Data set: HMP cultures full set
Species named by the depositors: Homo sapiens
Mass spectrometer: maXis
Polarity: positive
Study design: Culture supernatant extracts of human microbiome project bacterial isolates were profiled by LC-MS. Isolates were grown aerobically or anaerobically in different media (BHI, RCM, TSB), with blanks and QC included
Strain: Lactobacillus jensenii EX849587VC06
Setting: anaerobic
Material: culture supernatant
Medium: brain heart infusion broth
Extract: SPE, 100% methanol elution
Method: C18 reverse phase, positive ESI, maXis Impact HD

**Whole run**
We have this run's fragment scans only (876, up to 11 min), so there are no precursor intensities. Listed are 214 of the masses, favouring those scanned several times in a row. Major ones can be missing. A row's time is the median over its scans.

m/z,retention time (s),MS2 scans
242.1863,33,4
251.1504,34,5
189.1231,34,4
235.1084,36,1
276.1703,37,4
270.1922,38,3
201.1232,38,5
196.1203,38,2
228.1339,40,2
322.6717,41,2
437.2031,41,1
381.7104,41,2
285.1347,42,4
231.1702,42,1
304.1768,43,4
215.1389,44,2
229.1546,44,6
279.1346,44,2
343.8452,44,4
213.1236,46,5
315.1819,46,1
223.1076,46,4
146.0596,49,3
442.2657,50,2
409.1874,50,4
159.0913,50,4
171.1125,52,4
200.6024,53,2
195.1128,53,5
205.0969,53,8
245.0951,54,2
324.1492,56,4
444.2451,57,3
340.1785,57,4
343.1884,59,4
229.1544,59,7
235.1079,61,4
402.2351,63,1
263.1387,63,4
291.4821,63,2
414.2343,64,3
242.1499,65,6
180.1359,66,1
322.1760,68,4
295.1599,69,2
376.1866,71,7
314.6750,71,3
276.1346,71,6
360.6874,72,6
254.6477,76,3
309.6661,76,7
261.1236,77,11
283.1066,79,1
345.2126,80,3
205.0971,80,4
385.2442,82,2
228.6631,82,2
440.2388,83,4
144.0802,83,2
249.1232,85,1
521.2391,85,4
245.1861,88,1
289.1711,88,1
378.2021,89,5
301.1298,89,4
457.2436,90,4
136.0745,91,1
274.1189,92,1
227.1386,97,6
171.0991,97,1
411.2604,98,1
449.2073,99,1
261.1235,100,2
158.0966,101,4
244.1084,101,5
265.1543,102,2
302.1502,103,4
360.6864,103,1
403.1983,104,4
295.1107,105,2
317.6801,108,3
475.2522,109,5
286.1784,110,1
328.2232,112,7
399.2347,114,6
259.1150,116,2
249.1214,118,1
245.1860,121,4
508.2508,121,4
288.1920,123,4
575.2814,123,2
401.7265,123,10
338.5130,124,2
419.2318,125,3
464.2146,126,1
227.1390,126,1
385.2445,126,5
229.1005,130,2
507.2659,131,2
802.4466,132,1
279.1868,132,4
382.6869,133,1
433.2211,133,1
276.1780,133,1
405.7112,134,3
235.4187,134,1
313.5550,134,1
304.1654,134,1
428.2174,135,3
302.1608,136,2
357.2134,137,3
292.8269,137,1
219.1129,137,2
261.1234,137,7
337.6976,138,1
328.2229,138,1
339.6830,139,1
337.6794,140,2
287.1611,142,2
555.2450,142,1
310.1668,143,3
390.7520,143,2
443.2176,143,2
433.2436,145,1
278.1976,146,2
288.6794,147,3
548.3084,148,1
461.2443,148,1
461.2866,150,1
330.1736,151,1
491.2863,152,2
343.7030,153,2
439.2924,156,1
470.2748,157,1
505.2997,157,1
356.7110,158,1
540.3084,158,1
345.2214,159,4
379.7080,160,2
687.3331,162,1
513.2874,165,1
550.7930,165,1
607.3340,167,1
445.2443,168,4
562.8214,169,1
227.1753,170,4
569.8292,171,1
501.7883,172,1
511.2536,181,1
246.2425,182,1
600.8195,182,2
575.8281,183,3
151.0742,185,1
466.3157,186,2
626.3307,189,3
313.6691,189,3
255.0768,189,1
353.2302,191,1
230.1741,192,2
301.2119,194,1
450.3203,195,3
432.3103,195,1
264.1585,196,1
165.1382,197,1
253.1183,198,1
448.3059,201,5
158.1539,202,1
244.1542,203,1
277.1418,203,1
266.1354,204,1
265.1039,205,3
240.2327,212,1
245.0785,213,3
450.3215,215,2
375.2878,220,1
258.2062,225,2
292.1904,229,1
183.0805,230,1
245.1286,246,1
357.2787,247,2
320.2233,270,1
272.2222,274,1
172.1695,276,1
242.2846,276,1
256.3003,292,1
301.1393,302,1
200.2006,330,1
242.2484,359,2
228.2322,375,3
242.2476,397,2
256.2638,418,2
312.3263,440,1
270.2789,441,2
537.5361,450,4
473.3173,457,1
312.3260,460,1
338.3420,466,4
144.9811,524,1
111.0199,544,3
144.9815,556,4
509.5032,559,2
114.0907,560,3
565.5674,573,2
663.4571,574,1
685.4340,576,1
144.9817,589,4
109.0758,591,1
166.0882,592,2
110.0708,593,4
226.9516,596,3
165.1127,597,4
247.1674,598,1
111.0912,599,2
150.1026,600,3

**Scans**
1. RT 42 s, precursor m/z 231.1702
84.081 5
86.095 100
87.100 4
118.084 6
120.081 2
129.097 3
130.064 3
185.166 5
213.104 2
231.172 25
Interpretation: [M+H]+ of C11H22N2O3; a weak lead is H-Ile-Val-OH, CCC(C)C(N)C(=O)NC(C(=O)O)C(C)C or something close to it.
Possible structures for C11H22N2O3 [M+H]+ (probability):
  0.49 H-Ile-Val-OH, CCC(C)C(N)C(=O)NC(C(=O)O)C(C)C
  0.06 Leucylvaline, CC(C)CC(N)C(=O)NC(C(=O)O)C(C)C
  0.45 something else
Peak assignments:
  185.166 = C10H21N2O+ loss of CH2O2
  86.095 = C5H12N+
  84.081 = C5H10N+

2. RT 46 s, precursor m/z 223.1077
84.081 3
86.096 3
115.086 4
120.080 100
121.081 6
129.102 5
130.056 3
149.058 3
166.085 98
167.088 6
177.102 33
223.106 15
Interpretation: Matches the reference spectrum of Glycyl-L-phenylalanine. Formula C11H14N2O3, ion [M+H]+, structure N(C(=O)CN)C(Cc1ccccc1)C(=O)O.
Peak assignments:
  223.106 = precursor
  177.102 = C10H13N2O+ loss of CH2O2
  166.085 = C9H12NO2+ loss of C2H3NO
  149.058 = C9H9O2+ loss of C2H6N2O

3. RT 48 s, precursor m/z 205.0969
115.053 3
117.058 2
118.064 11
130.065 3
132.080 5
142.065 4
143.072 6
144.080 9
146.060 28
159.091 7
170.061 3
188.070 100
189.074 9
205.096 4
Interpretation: [M+H]+ of Tryptophan (C11H12N2O2); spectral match. NC(Cc1c[nH]c2ccccc12)C(=O)O The spectrum does not separate it from O=C(O)CNCc1c[nH]c2ccccc12.
Peak assignments:
  205.096 = precursor
  188.070 = C11H10NO2+ loss of NH3
  159.091 = C10H11N2+ loss of CH2O2
  146.060 = C9H8NO+ loss of C2H5NO
  144.080 = C10H10N+ loss of CH3NO2
  142.065 = C10H8N+ loss of CH5NO2
  132.080 = C9H10N+ loss of C2H3NO2
  130.065 = C9H8N+ loss of C2H5NO2
  118.064 = C8H8N+ loss of C3H5NO2
  115.053 = C9H7+ loss of C2H6N2O2

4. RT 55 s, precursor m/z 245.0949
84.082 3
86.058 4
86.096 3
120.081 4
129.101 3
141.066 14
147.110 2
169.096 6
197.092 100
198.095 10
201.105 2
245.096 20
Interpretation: [M+H]+ of C10H16N2O3S; a weak lead is CSCCC1NC(=O)C2CC(O)CN2C1=O or something close to it.
Peak assignments:
  245.096 = precursor
  197.092 = C9H13N2O3+ loss of CH4S
  169.096 = C8H13N2O2+ loss of C2H4OS
  141.066 = C6H9N2O2+

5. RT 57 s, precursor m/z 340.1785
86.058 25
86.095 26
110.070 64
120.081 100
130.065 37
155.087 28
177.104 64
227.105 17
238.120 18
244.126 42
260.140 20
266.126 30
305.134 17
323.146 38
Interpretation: Likely Alogliptin, Cn1c(=O)cc(N2CCCC(N)C2)n(Cc2ccccc2C#N)c1=O or a close isomer (C18H21N5O2, [M+H]+). This scan alone may not settle the call.
Possible structures for C18H21N5O2 [M+H]+ (probability):
  0.42 Alogliptin, Cn1c(=O)cc(N2CCCC(N)C2)n(Cc2ccccc2C#N)c1=O
  0.58 something else
Peak assignments:
  266.126 = C16H16N3O+ loss of C2H6N2O
  260.140 = C14H18N3O2+ loss of C4H4N2
  130.065 = C9H8N+
  110.070 = C5H8N3+
  86.095 = C5H12N+

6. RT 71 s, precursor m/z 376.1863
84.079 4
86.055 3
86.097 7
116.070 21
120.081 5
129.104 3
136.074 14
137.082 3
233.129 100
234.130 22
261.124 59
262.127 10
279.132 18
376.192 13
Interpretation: Likely Pro-Tyr-Pro, O=C(NC(Cc1ccc(O)cc1)C(=O)N1CCCC1C(=O)O)C1CCCN1 or a close isomer (C19H25N3O5, [M+H]+).
Peak assignments:
  279.132 = C14H19N2O4+ loss of C5H7NO
  261.124 = C14H17N2O3+
  233.129 = C13H17N2O2+
  116.070 = C5H10NO2+
  86.097 = C5H12N+

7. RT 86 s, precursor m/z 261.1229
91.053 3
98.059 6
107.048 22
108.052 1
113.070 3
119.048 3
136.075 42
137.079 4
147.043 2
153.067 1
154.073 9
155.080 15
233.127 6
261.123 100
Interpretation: Level 3: C14H16N2O3 | [M+H]+ | cyclo(tyrosyl-prolyl) or isomer | C1CC2C(O)=NC(Cc3ccc(O)cc3)C(=O)N2C1.
Peak assignments:
  261.123 = precursor
  233.127 = C13H17N2O2+ loss of CO
  155.080 = C7H11N2O2+
  154.073 = C7H10N2O2+•
  153.067 = C7H9N2O2+
  147.043 = C9H7O2+
  136.075 = C8H10NO+
  119.048 = C8H7O+
  113.070 = C5H9N2O+
  107.048 = C7H7O+
  98.059 = C5H8NO+

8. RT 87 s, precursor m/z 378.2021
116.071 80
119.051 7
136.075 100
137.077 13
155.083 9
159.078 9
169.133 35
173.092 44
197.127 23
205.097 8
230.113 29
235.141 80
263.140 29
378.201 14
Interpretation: [M+H]+ of C19H27N3O5; a weak lead is Tyr-Val-Pro, CC(C)C(NC(=O)C(N)Cc1ccc(O)cc1)C(=O)N1CCCC1C(=O)O or something close to it. Class: Carboxylic acids and derivatives.
Peak assignments:
  378.201 = precursor
  263.140 = C14H19N2O3+
  230.113 = C9H16N3O4+
  205.097 = C11H13N2O2+
  197.127 = C10H17N2O2+
  173.092 = C7H13N2O3+
  169.133 = C9H17N2O+
  136.075 = C8H10NO+
  116.071 = C5H10NO2+

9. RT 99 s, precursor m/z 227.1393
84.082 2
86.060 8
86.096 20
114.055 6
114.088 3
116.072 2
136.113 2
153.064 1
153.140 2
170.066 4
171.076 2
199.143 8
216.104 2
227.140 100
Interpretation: Tentative: cyclo(L-Leu-L-4-Hyp) (C11H18N2O3, [M+H]+), CC(C)CC1NC(=O)C2CC(O)CN2C1=O, or a close isomer.
Peak assignments:
  227.140 = precursor
  199.143 = C10H19N2O2+ loss of CO
  114.055 = C5H8NO2+
  86.096 = C5H12N+
  86.060 = C4H8NO+

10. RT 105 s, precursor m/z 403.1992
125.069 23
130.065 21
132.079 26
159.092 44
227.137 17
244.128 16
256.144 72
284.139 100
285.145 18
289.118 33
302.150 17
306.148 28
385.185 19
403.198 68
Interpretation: [M+H]+ of C20H26N4O5; a weak lead is CC(O)C(NC(=O)C(Cc1c[nH]c2ccccc12)NC(=O)C1CCCN1)C(=O)O or something close to it. Class: Carboxylic acids and derivatives.
Peak assignments:
  403.198 = precursor
  385.185 = C20H25N4O4+ loss of H2O
  306.148 = C18H18N4O+•
  302.150 = C16H20N3O3+
  289.118 = C15H17N2O4+
  284.139 = C16H18N3O2+
  256.144 = C15H18N3O+
  244.128 = C10H18N3O4+
  227.137 = C11H19N2O3+
  159.092 = C10H11N2+
  130.065 = C9H8N+
  125.069 = C6H9N2O+

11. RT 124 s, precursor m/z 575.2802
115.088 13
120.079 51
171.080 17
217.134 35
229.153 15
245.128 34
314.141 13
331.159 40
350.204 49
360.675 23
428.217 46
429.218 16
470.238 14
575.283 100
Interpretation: [M+H]+ of C27H38N6O8; a weak lead is NC(=O)CCC(NC(=O)C1CCCN1C(=O)C1CCCN1C(=O)C(N)Cc1ccccc1)C(=O)NC(CO)C(=O)O or something close to it. Class: Polypeptides. This scan alone may not settle the call.
Peak assignments:
  575.283 = precursor
  470.238 = C24H32N5O5+
  428.217 = C23H30N3O5+
  331.159 = C13H23N4O6+
  245.128 = C14H17N2O2+
  217.134 = C13H17N2O+
  171.080 = C12H11O+

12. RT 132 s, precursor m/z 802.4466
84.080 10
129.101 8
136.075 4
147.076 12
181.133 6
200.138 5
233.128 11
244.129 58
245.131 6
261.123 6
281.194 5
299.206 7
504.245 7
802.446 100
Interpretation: [M+H]+ of C38H59N9O10; a weak lead is CC(NC(=O)C(N)CCCCN)C(=O)NC(C(=O)N1CCCC1C(=O)NC(Cc1ccc(O)cc1)C(=O)N1CCCC1C(=O)NC(CCC(N)=O)C(=O)O)C(C)C or something close to it. Class: Carboxylic acids and derivatives.
Peak assignments:
  802.446 = precursor
  299.206 = C14H27N4O3+
  261.123 = C14H17N2O3+
  233.128 = C13H17N2O2+
  200.138 = C9H18N3O2+
  181.133 = C10H17N2O+
  147.076 = C5H11N2O3+
  136.075 = C8H10NO+
  129.101 = C6H13N2O+
  84.080 = C5H10N+

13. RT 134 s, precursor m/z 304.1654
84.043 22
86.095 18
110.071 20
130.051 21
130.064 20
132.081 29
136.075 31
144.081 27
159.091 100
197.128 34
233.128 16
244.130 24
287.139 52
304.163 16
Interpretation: [M+H]+ of C16H21N3O3; a weak lead is Val-trp, CC(C)C(N)C(=O)NC(Cc1c[nH]c2ccccc12)C(=O)O or something close to it.
Possible structures for C16H21N3O3 [M+H]+ (probability):
  0.19 Val-trp, CC(C)C(N)C(=O)NC(Cc1c[nH]c2ccccc12)C(=O)O
  0.17 tryptophylvaline, CC(C)C(NC(=O)C(N)Cc1c[nH]c2ccccc12)C(=O)O
  0.64 something else
Peak assignments:
  304.163 = precursor
  287.139 = C16H19N2O3+ loss of NH3
  233.128 = C13H17N2O2+ loss of C3H5NO
  197.128 = C10H17N2O2+
  159.091 = C10H11N2+
  144.081 = C10H10N+
  136.075 = C8H10NO+
  132.081 = C9H10N+
  130.064 = C9H8N+
  130.051 = C5H8NO3+
  110.071 = C5H8N3+

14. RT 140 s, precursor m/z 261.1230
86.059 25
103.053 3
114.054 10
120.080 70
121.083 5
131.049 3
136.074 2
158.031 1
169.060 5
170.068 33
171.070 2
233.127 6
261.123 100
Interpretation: Tentative: cyclo(Phe-4-Hyp) (C14H16N2O3, [M+H]+), O=C1NC(Cc2ccccc2)C(=O)N2CC(O)CC12, or a close isomer.
Peak assignments:
  261.123 = precursor
  233.127 = C13H17N2O2+ loss of CO
  170.068 = C7H10N2O3+•
  131.049 = C9H7O+
  114.054 = C5H8NO2+
  103.053 = C8H7+

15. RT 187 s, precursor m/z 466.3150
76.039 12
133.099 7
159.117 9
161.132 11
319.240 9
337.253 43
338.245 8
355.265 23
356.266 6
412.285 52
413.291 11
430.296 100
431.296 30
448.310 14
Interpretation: C26H43NO6, [M+H]+: glycohyocholic acid or an isomer (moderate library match). C1CC2(C)C(CC1O)C(O)C(O)C1C3CCC(C(C)CCC(=O)NCC(=O)O)C3(C)CCC12.
Peak assignments:
  430.296 = C26H40NO4+ loss of 2 H2O
  412.285 = C26H38NO3+ loss of 3 H2O
  355.265 = C24H35O2+
  337.253 = C24H33O+
  319.240 = C24H31+
  76.039 = C2H6NO2+

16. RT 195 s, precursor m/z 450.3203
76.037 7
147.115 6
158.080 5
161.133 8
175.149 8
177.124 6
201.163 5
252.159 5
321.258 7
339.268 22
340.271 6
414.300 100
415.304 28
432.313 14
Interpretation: C26H43NO5, [M+H]+: Glycoursodeoxycholic acid or an isomer (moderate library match). CC(CCC(=O)NCC(=O)O)C1CCC2C3C(O)CC4CC(O)CCC4(C)C3CCC12C Could also be glycodeoxycholic acid (CC(CCC(=O)NCC(=O)O)C1CCC2C3CCC4CC(O)CCC4(C)C3CC(O)C12C).
Peak assignments:
  432.313 = C26H42NO4+ loss of H2O
  414.300 = C26H40NO3+ loss of 2 H2O
  339.268 = C24H35O+
  321.258 = C24H33+
  252.159 = C14H22NO3+
  201.163 = C15H21+
  175.149 = C13H19+
  161.133 = C12H17+
  158.080 = C7H12NO3+
  147.115 = C11H15+

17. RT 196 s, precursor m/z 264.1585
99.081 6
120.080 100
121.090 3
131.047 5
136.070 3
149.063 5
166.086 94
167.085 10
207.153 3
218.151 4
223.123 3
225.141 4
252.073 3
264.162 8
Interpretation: Neutral formula C15H21NO3 ([M+H]+); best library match Phe-C6:0, SMILES CCCCCC(=O)NC(Cc1ccccc1)C(=O)O.
Peak assignments:
  167.085 = C13H11+
  166.086 = C9H12NO2+ loss of C6H10O

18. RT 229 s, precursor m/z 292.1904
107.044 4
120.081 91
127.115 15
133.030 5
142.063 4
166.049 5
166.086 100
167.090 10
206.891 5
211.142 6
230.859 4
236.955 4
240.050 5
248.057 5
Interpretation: [M+H]+ of C17H25NO3; a weak lead is Phe-C8:0, CCCCCCCC(=O)NC(Cc1ccccc1)C(=O)O or something close to it. This scan alone may not settle the call.
Possible structures for C17H25NO3 [M+H]+ (probability):
  0.47 Phe-C8:0, CCCCCCCC(=O)NC(Cc1ccccc1)C(=O)O
  0.53 something else
Peak assignments:
  166.086 = C9H12NO2+
  166.049 = C8H8NO3+

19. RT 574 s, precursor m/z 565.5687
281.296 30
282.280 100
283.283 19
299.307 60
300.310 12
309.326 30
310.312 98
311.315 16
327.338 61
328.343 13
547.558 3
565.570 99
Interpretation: Likely N-[2-(hexadecanoylamino)ethyl]octadecanamide, CCCCCCCCCCCCCCCCCC(=O)NCCNC(=O)CCCCCCCCCCCCCCC or a close isomer (C36H72N2O2, [M+H]+). Class: Fatty Acyls.
Peak assignments:
  565.570 = precursor
  327.338 = C20H43N2O+
  309.326 = C20H41N2+
  299.307 = C18H39N2O+
  282.280 = C18H36NO+
  281.296 = C18H37N2+

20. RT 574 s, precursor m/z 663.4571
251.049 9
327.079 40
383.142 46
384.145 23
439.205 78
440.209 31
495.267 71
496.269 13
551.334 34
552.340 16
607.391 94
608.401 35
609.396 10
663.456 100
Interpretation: Tentative: Tris(2,4-di-tert-butylphenyl)phosphate (C42H63O4P, [M+H]+), c1cc(C(C)(C)C)cc(C(C)(C)C)c1OP(=O)(Oc1ccc(C(C)(C)C)cc1C(C)(C)C)Oc1ccc(C(C)(C)C)cc1C(C)(C)C, or a close isomer.
Peak assignments:
  663.456 = precursor
  608.401 = C38H57O4P+•
  607.391 = C38H56O4P+ loss of C4H8
  495.267 = C30H40O4P+
  439.205 = C26H32O4P+
  383.142 = C22H24O4P+

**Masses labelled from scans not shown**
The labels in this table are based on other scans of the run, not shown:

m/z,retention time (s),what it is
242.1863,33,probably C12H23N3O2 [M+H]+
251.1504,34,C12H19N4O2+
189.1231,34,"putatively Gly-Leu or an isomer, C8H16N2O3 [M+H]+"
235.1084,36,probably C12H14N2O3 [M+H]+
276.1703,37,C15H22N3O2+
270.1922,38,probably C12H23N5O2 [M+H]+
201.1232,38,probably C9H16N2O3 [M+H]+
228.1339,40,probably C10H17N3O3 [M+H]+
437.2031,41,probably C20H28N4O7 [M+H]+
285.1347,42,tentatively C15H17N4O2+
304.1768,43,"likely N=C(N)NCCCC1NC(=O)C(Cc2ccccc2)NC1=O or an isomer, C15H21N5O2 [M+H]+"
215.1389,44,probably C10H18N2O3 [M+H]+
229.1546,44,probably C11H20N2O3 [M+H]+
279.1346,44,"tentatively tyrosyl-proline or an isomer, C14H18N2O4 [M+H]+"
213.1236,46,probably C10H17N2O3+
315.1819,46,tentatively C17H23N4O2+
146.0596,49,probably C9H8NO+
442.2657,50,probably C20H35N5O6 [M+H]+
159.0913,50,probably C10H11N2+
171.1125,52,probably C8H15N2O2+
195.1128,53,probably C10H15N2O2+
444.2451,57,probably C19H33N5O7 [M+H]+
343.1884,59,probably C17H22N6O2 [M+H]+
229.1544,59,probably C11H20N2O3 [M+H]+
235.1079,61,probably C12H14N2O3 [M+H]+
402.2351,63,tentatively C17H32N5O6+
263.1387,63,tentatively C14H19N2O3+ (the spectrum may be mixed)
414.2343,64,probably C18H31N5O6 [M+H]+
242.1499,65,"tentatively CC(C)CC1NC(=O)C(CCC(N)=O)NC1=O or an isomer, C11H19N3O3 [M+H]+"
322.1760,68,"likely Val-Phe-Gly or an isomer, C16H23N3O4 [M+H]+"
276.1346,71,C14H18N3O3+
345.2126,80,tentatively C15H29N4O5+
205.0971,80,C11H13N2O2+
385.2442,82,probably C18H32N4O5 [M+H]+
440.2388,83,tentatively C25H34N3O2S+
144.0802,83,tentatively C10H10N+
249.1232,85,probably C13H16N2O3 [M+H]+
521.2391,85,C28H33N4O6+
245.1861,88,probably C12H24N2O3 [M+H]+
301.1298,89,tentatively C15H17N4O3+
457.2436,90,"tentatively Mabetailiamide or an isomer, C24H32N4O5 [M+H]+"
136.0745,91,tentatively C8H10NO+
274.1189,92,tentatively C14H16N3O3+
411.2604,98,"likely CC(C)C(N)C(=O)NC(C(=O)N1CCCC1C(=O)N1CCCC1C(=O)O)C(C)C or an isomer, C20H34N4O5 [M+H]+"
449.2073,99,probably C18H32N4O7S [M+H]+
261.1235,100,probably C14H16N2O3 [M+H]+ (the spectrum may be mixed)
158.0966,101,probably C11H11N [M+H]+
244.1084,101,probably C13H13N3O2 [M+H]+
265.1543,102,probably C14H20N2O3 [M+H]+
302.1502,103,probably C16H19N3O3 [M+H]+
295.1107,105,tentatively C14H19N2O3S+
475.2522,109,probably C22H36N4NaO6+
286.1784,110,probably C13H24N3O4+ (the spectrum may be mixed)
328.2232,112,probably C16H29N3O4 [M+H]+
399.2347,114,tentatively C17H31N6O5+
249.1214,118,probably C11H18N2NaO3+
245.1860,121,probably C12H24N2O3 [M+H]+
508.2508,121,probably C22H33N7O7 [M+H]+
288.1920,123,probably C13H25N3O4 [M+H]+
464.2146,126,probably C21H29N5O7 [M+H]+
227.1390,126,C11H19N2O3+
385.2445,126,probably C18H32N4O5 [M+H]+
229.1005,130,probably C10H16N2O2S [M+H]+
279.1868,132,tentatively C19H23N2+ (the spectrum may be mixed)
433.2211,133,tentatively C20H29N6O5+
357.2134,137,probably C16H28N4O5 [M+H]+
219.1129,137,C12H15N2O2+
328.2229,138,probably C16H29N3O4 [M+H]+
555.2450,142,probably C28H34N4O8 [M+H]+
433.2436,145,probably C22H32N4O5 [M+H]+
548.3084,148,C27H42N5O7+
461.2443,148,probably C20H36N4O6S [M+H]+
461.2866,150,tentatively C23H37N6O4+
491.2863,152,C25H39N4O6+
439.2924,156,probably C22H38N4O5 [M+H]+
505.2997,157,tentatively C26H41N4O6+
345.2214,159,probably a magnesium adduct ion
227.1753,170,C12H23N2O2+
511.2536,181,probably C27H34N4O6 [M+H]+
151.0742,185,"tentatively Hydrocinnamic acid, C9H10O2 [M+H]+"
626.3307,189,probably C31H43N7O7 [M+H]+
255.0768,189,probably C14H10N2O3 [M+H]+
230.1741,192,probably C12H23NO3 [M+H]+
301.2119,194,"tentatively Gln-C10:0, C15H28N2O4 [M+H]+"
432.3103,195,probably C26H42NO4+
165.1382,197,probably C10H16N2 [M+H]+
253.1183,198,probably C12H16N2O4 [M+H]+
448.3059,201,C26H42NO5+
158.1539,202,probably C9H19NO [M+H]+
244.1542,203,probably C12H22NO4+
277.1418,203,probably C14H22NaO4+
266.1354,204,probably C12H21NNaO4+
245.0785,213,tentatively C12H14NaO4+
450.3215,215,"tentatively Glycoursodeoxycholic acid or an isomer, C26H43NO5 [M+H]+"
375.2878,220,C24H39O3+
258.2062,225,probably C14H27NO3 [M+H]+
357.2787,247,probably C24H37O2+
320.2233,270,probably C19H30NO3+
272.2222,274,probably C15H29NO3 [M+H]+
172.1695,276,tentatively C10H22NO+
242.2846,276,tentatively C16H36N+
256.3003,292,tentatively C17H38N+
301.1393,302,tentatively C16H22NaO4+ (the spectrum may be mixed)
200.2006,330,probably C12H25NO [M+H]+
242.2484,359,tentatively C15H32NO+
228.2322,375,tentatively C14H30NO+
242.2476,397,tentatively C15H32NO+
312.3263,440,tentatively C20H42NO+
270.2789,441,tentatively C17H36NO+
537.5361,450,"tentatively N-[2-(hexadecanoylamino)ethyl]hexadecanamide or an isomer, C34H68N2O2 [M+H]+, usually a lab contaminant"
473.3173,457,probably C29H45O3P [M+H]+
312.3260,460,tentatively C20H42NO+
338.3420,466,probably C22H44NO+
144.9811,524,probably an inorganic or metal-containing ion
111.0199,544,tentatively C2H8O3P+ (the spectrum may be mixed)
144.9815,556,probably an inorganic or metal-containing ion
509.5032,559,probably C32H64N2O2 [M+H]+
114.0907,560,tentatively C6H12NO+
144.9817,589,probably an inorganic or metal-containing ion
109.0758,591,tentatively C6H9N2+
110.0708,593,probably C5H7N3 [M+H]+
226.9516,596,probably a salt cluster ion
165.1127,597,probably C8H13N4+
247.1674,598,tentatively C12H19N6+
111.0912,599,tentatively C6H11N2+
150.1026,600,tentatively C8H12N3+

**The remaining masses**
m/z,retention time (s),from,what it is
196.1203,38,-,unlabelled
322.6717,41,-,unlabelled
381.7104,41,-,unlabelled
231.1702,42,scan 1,"tentatively H-Ile-Val-OH or an isomer, C11H22N2O3 [M+H]+"
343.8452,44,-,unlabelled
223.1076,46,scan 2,"putatively Glycyl-L-phenylalanine, C11H14N2O3 [M+H]+"
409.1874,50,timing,probably [2M+H]+ of the molecule that gives 205.0969 (putatively Tryptophan or an isomer)
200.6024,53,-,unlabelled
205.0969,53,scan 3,"putatively Tryptophan or an isomer, C11H12N2O2 [M+H]+"
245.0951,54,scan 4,"tentatively CSCCC1NC(=O)C2CC(O)CN2C1=O or an isomer, C10H16N2O3S [M+H]+"
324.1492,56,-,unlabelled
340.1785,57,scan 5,"likely Alogliptin or an isomer, C18H21N5O2 [M+H]+"
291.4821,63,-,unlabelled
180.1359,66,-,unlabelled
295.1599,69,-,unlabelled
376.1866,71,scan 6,"likely Pro-Tyr-Pro or an isomer, C19H25N3O5 [M+H]+"
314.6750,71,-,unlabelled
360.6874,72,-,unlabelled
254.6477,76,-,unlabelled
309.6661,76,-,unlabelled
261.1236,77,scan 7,"tentatively cyclo(tyrosyl-prolyl) or an isomer, C14H16N2O3 [M+H]+"
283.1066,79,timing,probably [M+Na]+ of the molecule that gives 261.1236 (tentatively cyclo(tyrosyl-prolyl) or an isomer)
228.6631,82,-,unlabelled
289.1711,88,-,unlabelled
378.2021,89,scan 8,"tentatively Tyr-Val-Pro or an isomer, C19H27N3O5 [M+H]+"
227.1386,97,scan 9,"tentatively cyclo(L-Leu-L-4-Hyp) or an isomer, C11H18N2O3 [M+H]+"
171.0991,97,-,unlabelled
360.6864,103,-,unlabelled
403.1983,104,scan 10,"tentatively CC(O)C(NC(=O)C(Cc1c[nH]c2ccccc12)NC(=O)C1CCCN1)C(=O)O or an isomer, C20H26N4O5 [M+H]+"
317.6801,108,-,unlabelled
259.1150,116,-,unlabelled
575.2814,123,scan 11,"tentatively NC(=O)CCC(NC(=O)C1CCCN1C(=O)C1CCCN1C(=O)C(N)Cc1ccccc1)C(=O)NC(CO)C(=O)O or an isomer, C27H38N6O8 [M+H]+"
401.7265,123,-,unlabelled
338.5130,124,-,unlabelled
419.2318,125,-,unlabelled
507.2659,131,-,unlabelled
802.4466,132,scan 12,"tentatively CC(NC(=O)C(N)CCCCN)C(=O)NC(C(=O)N1CCCC1C(=O)NC(Cc1ccc(O)cc1)C(=O)N1CCCC1C(=O)NC(CCC(N)=O)C(=O)O)C(C)C or an isomer, C38H59N9O10 [M+H]+"
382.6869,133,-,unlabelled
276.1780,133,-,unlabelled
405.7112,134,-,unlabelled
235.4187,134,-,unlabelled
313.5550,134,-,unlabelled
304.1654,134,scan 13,"tentatively Val-trp or an isomer, C16H21N3O3 [M+H]+"
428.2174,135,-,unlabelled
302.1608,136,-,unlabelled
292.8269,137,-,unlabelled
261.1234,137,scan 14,"tentatively cyclo(Phe-4-Hyp) or an isomer, C14H16N2O3 [M+H]+"
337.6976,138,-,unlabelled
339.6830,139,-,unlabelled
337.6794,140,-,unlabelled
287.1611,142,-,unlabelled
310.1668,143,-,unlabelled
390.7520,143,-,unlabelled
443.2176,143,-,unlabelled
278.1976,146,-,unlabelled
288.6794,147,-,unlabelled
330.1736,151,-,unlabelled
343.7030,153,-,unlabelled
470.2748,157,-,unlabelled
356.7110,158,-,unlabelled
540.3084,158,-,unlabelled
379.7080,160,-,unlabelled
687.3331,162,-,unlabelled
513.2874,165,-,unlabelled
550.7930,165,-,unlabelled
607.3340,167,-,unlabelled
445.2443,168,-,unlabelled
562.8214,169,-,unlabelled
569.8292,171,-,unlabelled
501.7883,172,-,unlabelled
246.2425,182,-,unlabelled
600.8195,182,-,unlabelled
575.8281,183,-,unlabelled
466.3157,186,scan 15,"tentatively glycohyocholic acid or an isomer, C26H43NO6 [M+H]+"
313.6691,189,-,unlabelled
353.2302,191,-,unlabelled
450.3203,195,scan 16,"tentatively Glycoursodeoxycholic acid or an isomer, C26H43NO5 [M+H]+"
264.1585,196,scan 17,"putatively Phe-C6:0, C15H21NO3 [M+H]+"
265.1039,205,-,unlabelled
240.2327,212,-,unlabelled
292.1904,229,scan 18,"tentatively Phe-C8:0 or an isomer, C17H25NO3 [M+H]+"
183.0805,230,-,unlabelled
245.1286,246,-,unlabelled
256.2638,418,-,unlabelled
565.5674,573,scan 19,"likely N-[2-(hexadecanoylamino)ethyl]octadecanamide or an isomer, C36H72N2O2 [M+H]+, usually a lab contaminant"
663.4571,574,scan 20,"tentatively Tris(2,4-di-tert-butylphenyl)phosphate or an isomer, C42H63O4P [M+H]+, usually a lab contaminant"
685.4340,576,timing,"probably [M+Na]+ of the molecule that gives 663.4571 (tentatively Tris(2,4-di-tert-butylphenyl)phosphate or an isomer), usually a lab contaminant"
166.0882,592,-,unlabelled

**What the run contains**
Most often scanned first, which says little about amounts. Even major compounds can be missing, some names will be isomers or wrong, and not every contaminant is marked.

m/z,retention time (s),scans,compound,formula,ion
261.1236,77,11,tentatively cyclo(tyrosyl-prolyl) or an isomer,C14H16N2O3,[M+H]+
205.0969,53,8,putatively Tryptophan or an isomer,C11H12N2O2,[M+H]+
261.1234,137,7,tentatively cyclo(Phe-4-Hyp) or an isomer,C14H16N2O3,[M+H]+
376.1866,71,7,likely Pro-Tyr-Pro or an isomer,C19H25N3O5,[M+H]+
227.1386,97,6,tentatively cyclo(L-Leu-L-4-Hyp) or an isomer,C11H18N2O3,[M+H]+
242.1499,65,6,tentatively CC(C)CC1NC(=O)C(CCC(N)=O)NC1=O or an isomer,C11H19N3O3,[M+H]+
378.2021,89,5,tentatively Tyr-Val-Pro or an isomer,C19H27N3O5,[M+H]+
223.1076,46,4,putatively Glycyl-L-phenylalanine,C11H14N2O3,[M+H]+
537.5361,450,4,"tentatively N-[2-(hexadecanoylamino)ethyl]hexadecanamide or an isomer, usually a lab contaminant",C34H68N2O2,[M+H]+
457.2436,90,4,tentatively Mabetailiamide or an isomer,C24H32N4O5,[M+H]+
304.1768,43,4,likely N=C(N)NCCCC1NC(=O)C(Cc2ccccc2)NC1=O or an isomer,C15H21N5O2,[M+H]+
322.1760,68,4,likely Val-Phe-Gly or an isomer,C16H23N3O4,[M+H]+
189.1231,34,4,putatively Gly-Leu or an isomer,C8H16N2O3,[M+H]+
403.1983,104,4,tentatively CC(O)C(NC(=O)C(Cc1c[nH]c2ccccc12)NC(=O)C1CCCN1)C(=O)O or an isomer,C20H26N4O5,[M+H]+
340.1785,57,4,likely Alogliptin or an isomer,C18H21N5O2,[M+H]+
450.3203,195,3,tentatively Glycoursodeoxycholic acid or an isomer,C26H43NO5,[M+H]+
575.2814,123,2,tentatively NC(=O)CCC(NC(=O)C1CCCN1C(=O)C1CCCN1C(=O)C(N)Cc1ccccc1)C(=O)NC(CO)C(=O)O or an isomer,C27H38N6O8,[M+H]+
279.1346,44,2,tentatively tyrosyl-proline or an isomer,C14H18N2O4,[M+H]+
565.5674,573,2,"likely N-[2-(hexadecanoylamino)ethyl]octadecanamide or an isomer, usually a lab contaminant",C36H72N2O2,[M+H]+
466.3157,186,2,tentatively glycohyocholic acid or an isomer,C26H43NO6,[M+H]+
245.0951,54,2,tentatively CSCCC1NC(=O)C2CC(O)CN2C1=O or an isomer,C10H16N2O3S,[M+H]+
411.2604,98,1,likely CC(C)C(N)C(=O)NC(C(=O)N1CCCC1C(=O)N1CCCC1C(=O)O)C(C)C or an isomer,C20H34N4O5,[M+H]+
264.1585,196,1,putatively Phe-C6:0,C15H21NO3,[M+H]+
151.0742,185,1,tentatively Hydrocinnamic acid,C9H10O2,[M+H]+
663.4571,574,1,"tentatively Tris(2,4-di-tert-butylphenyl)phosphate or an isomer, usually a lab contaminant",C42H63O4P,[M+H]+
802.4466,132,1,tentatively CC(NC(=O)C(N)CCCCN)C(=O)NC(C(=O)N1CCCC1C(=O)NC(Cc1ccc(O)cc1)C(=O)N1CCCC1C(=O)NC(CCC(N)=O)C(=O)O)C(C)C or an isomer,C38H59N9O10,[M+H]+
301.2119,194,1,tentatively Gln-C10:0,C15H28N2O4,[M+H]+
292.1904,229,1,tentatively Phe-C8:0 or an isomer,C17H25NO3,[M+H]+
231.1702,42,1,tentatively H-Ile-Val-OH or an isomer,C11H22N2O3,[M+H]+
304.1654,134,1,tentatively Val-trp or an isomer,C16H21N3O3,[M+H]+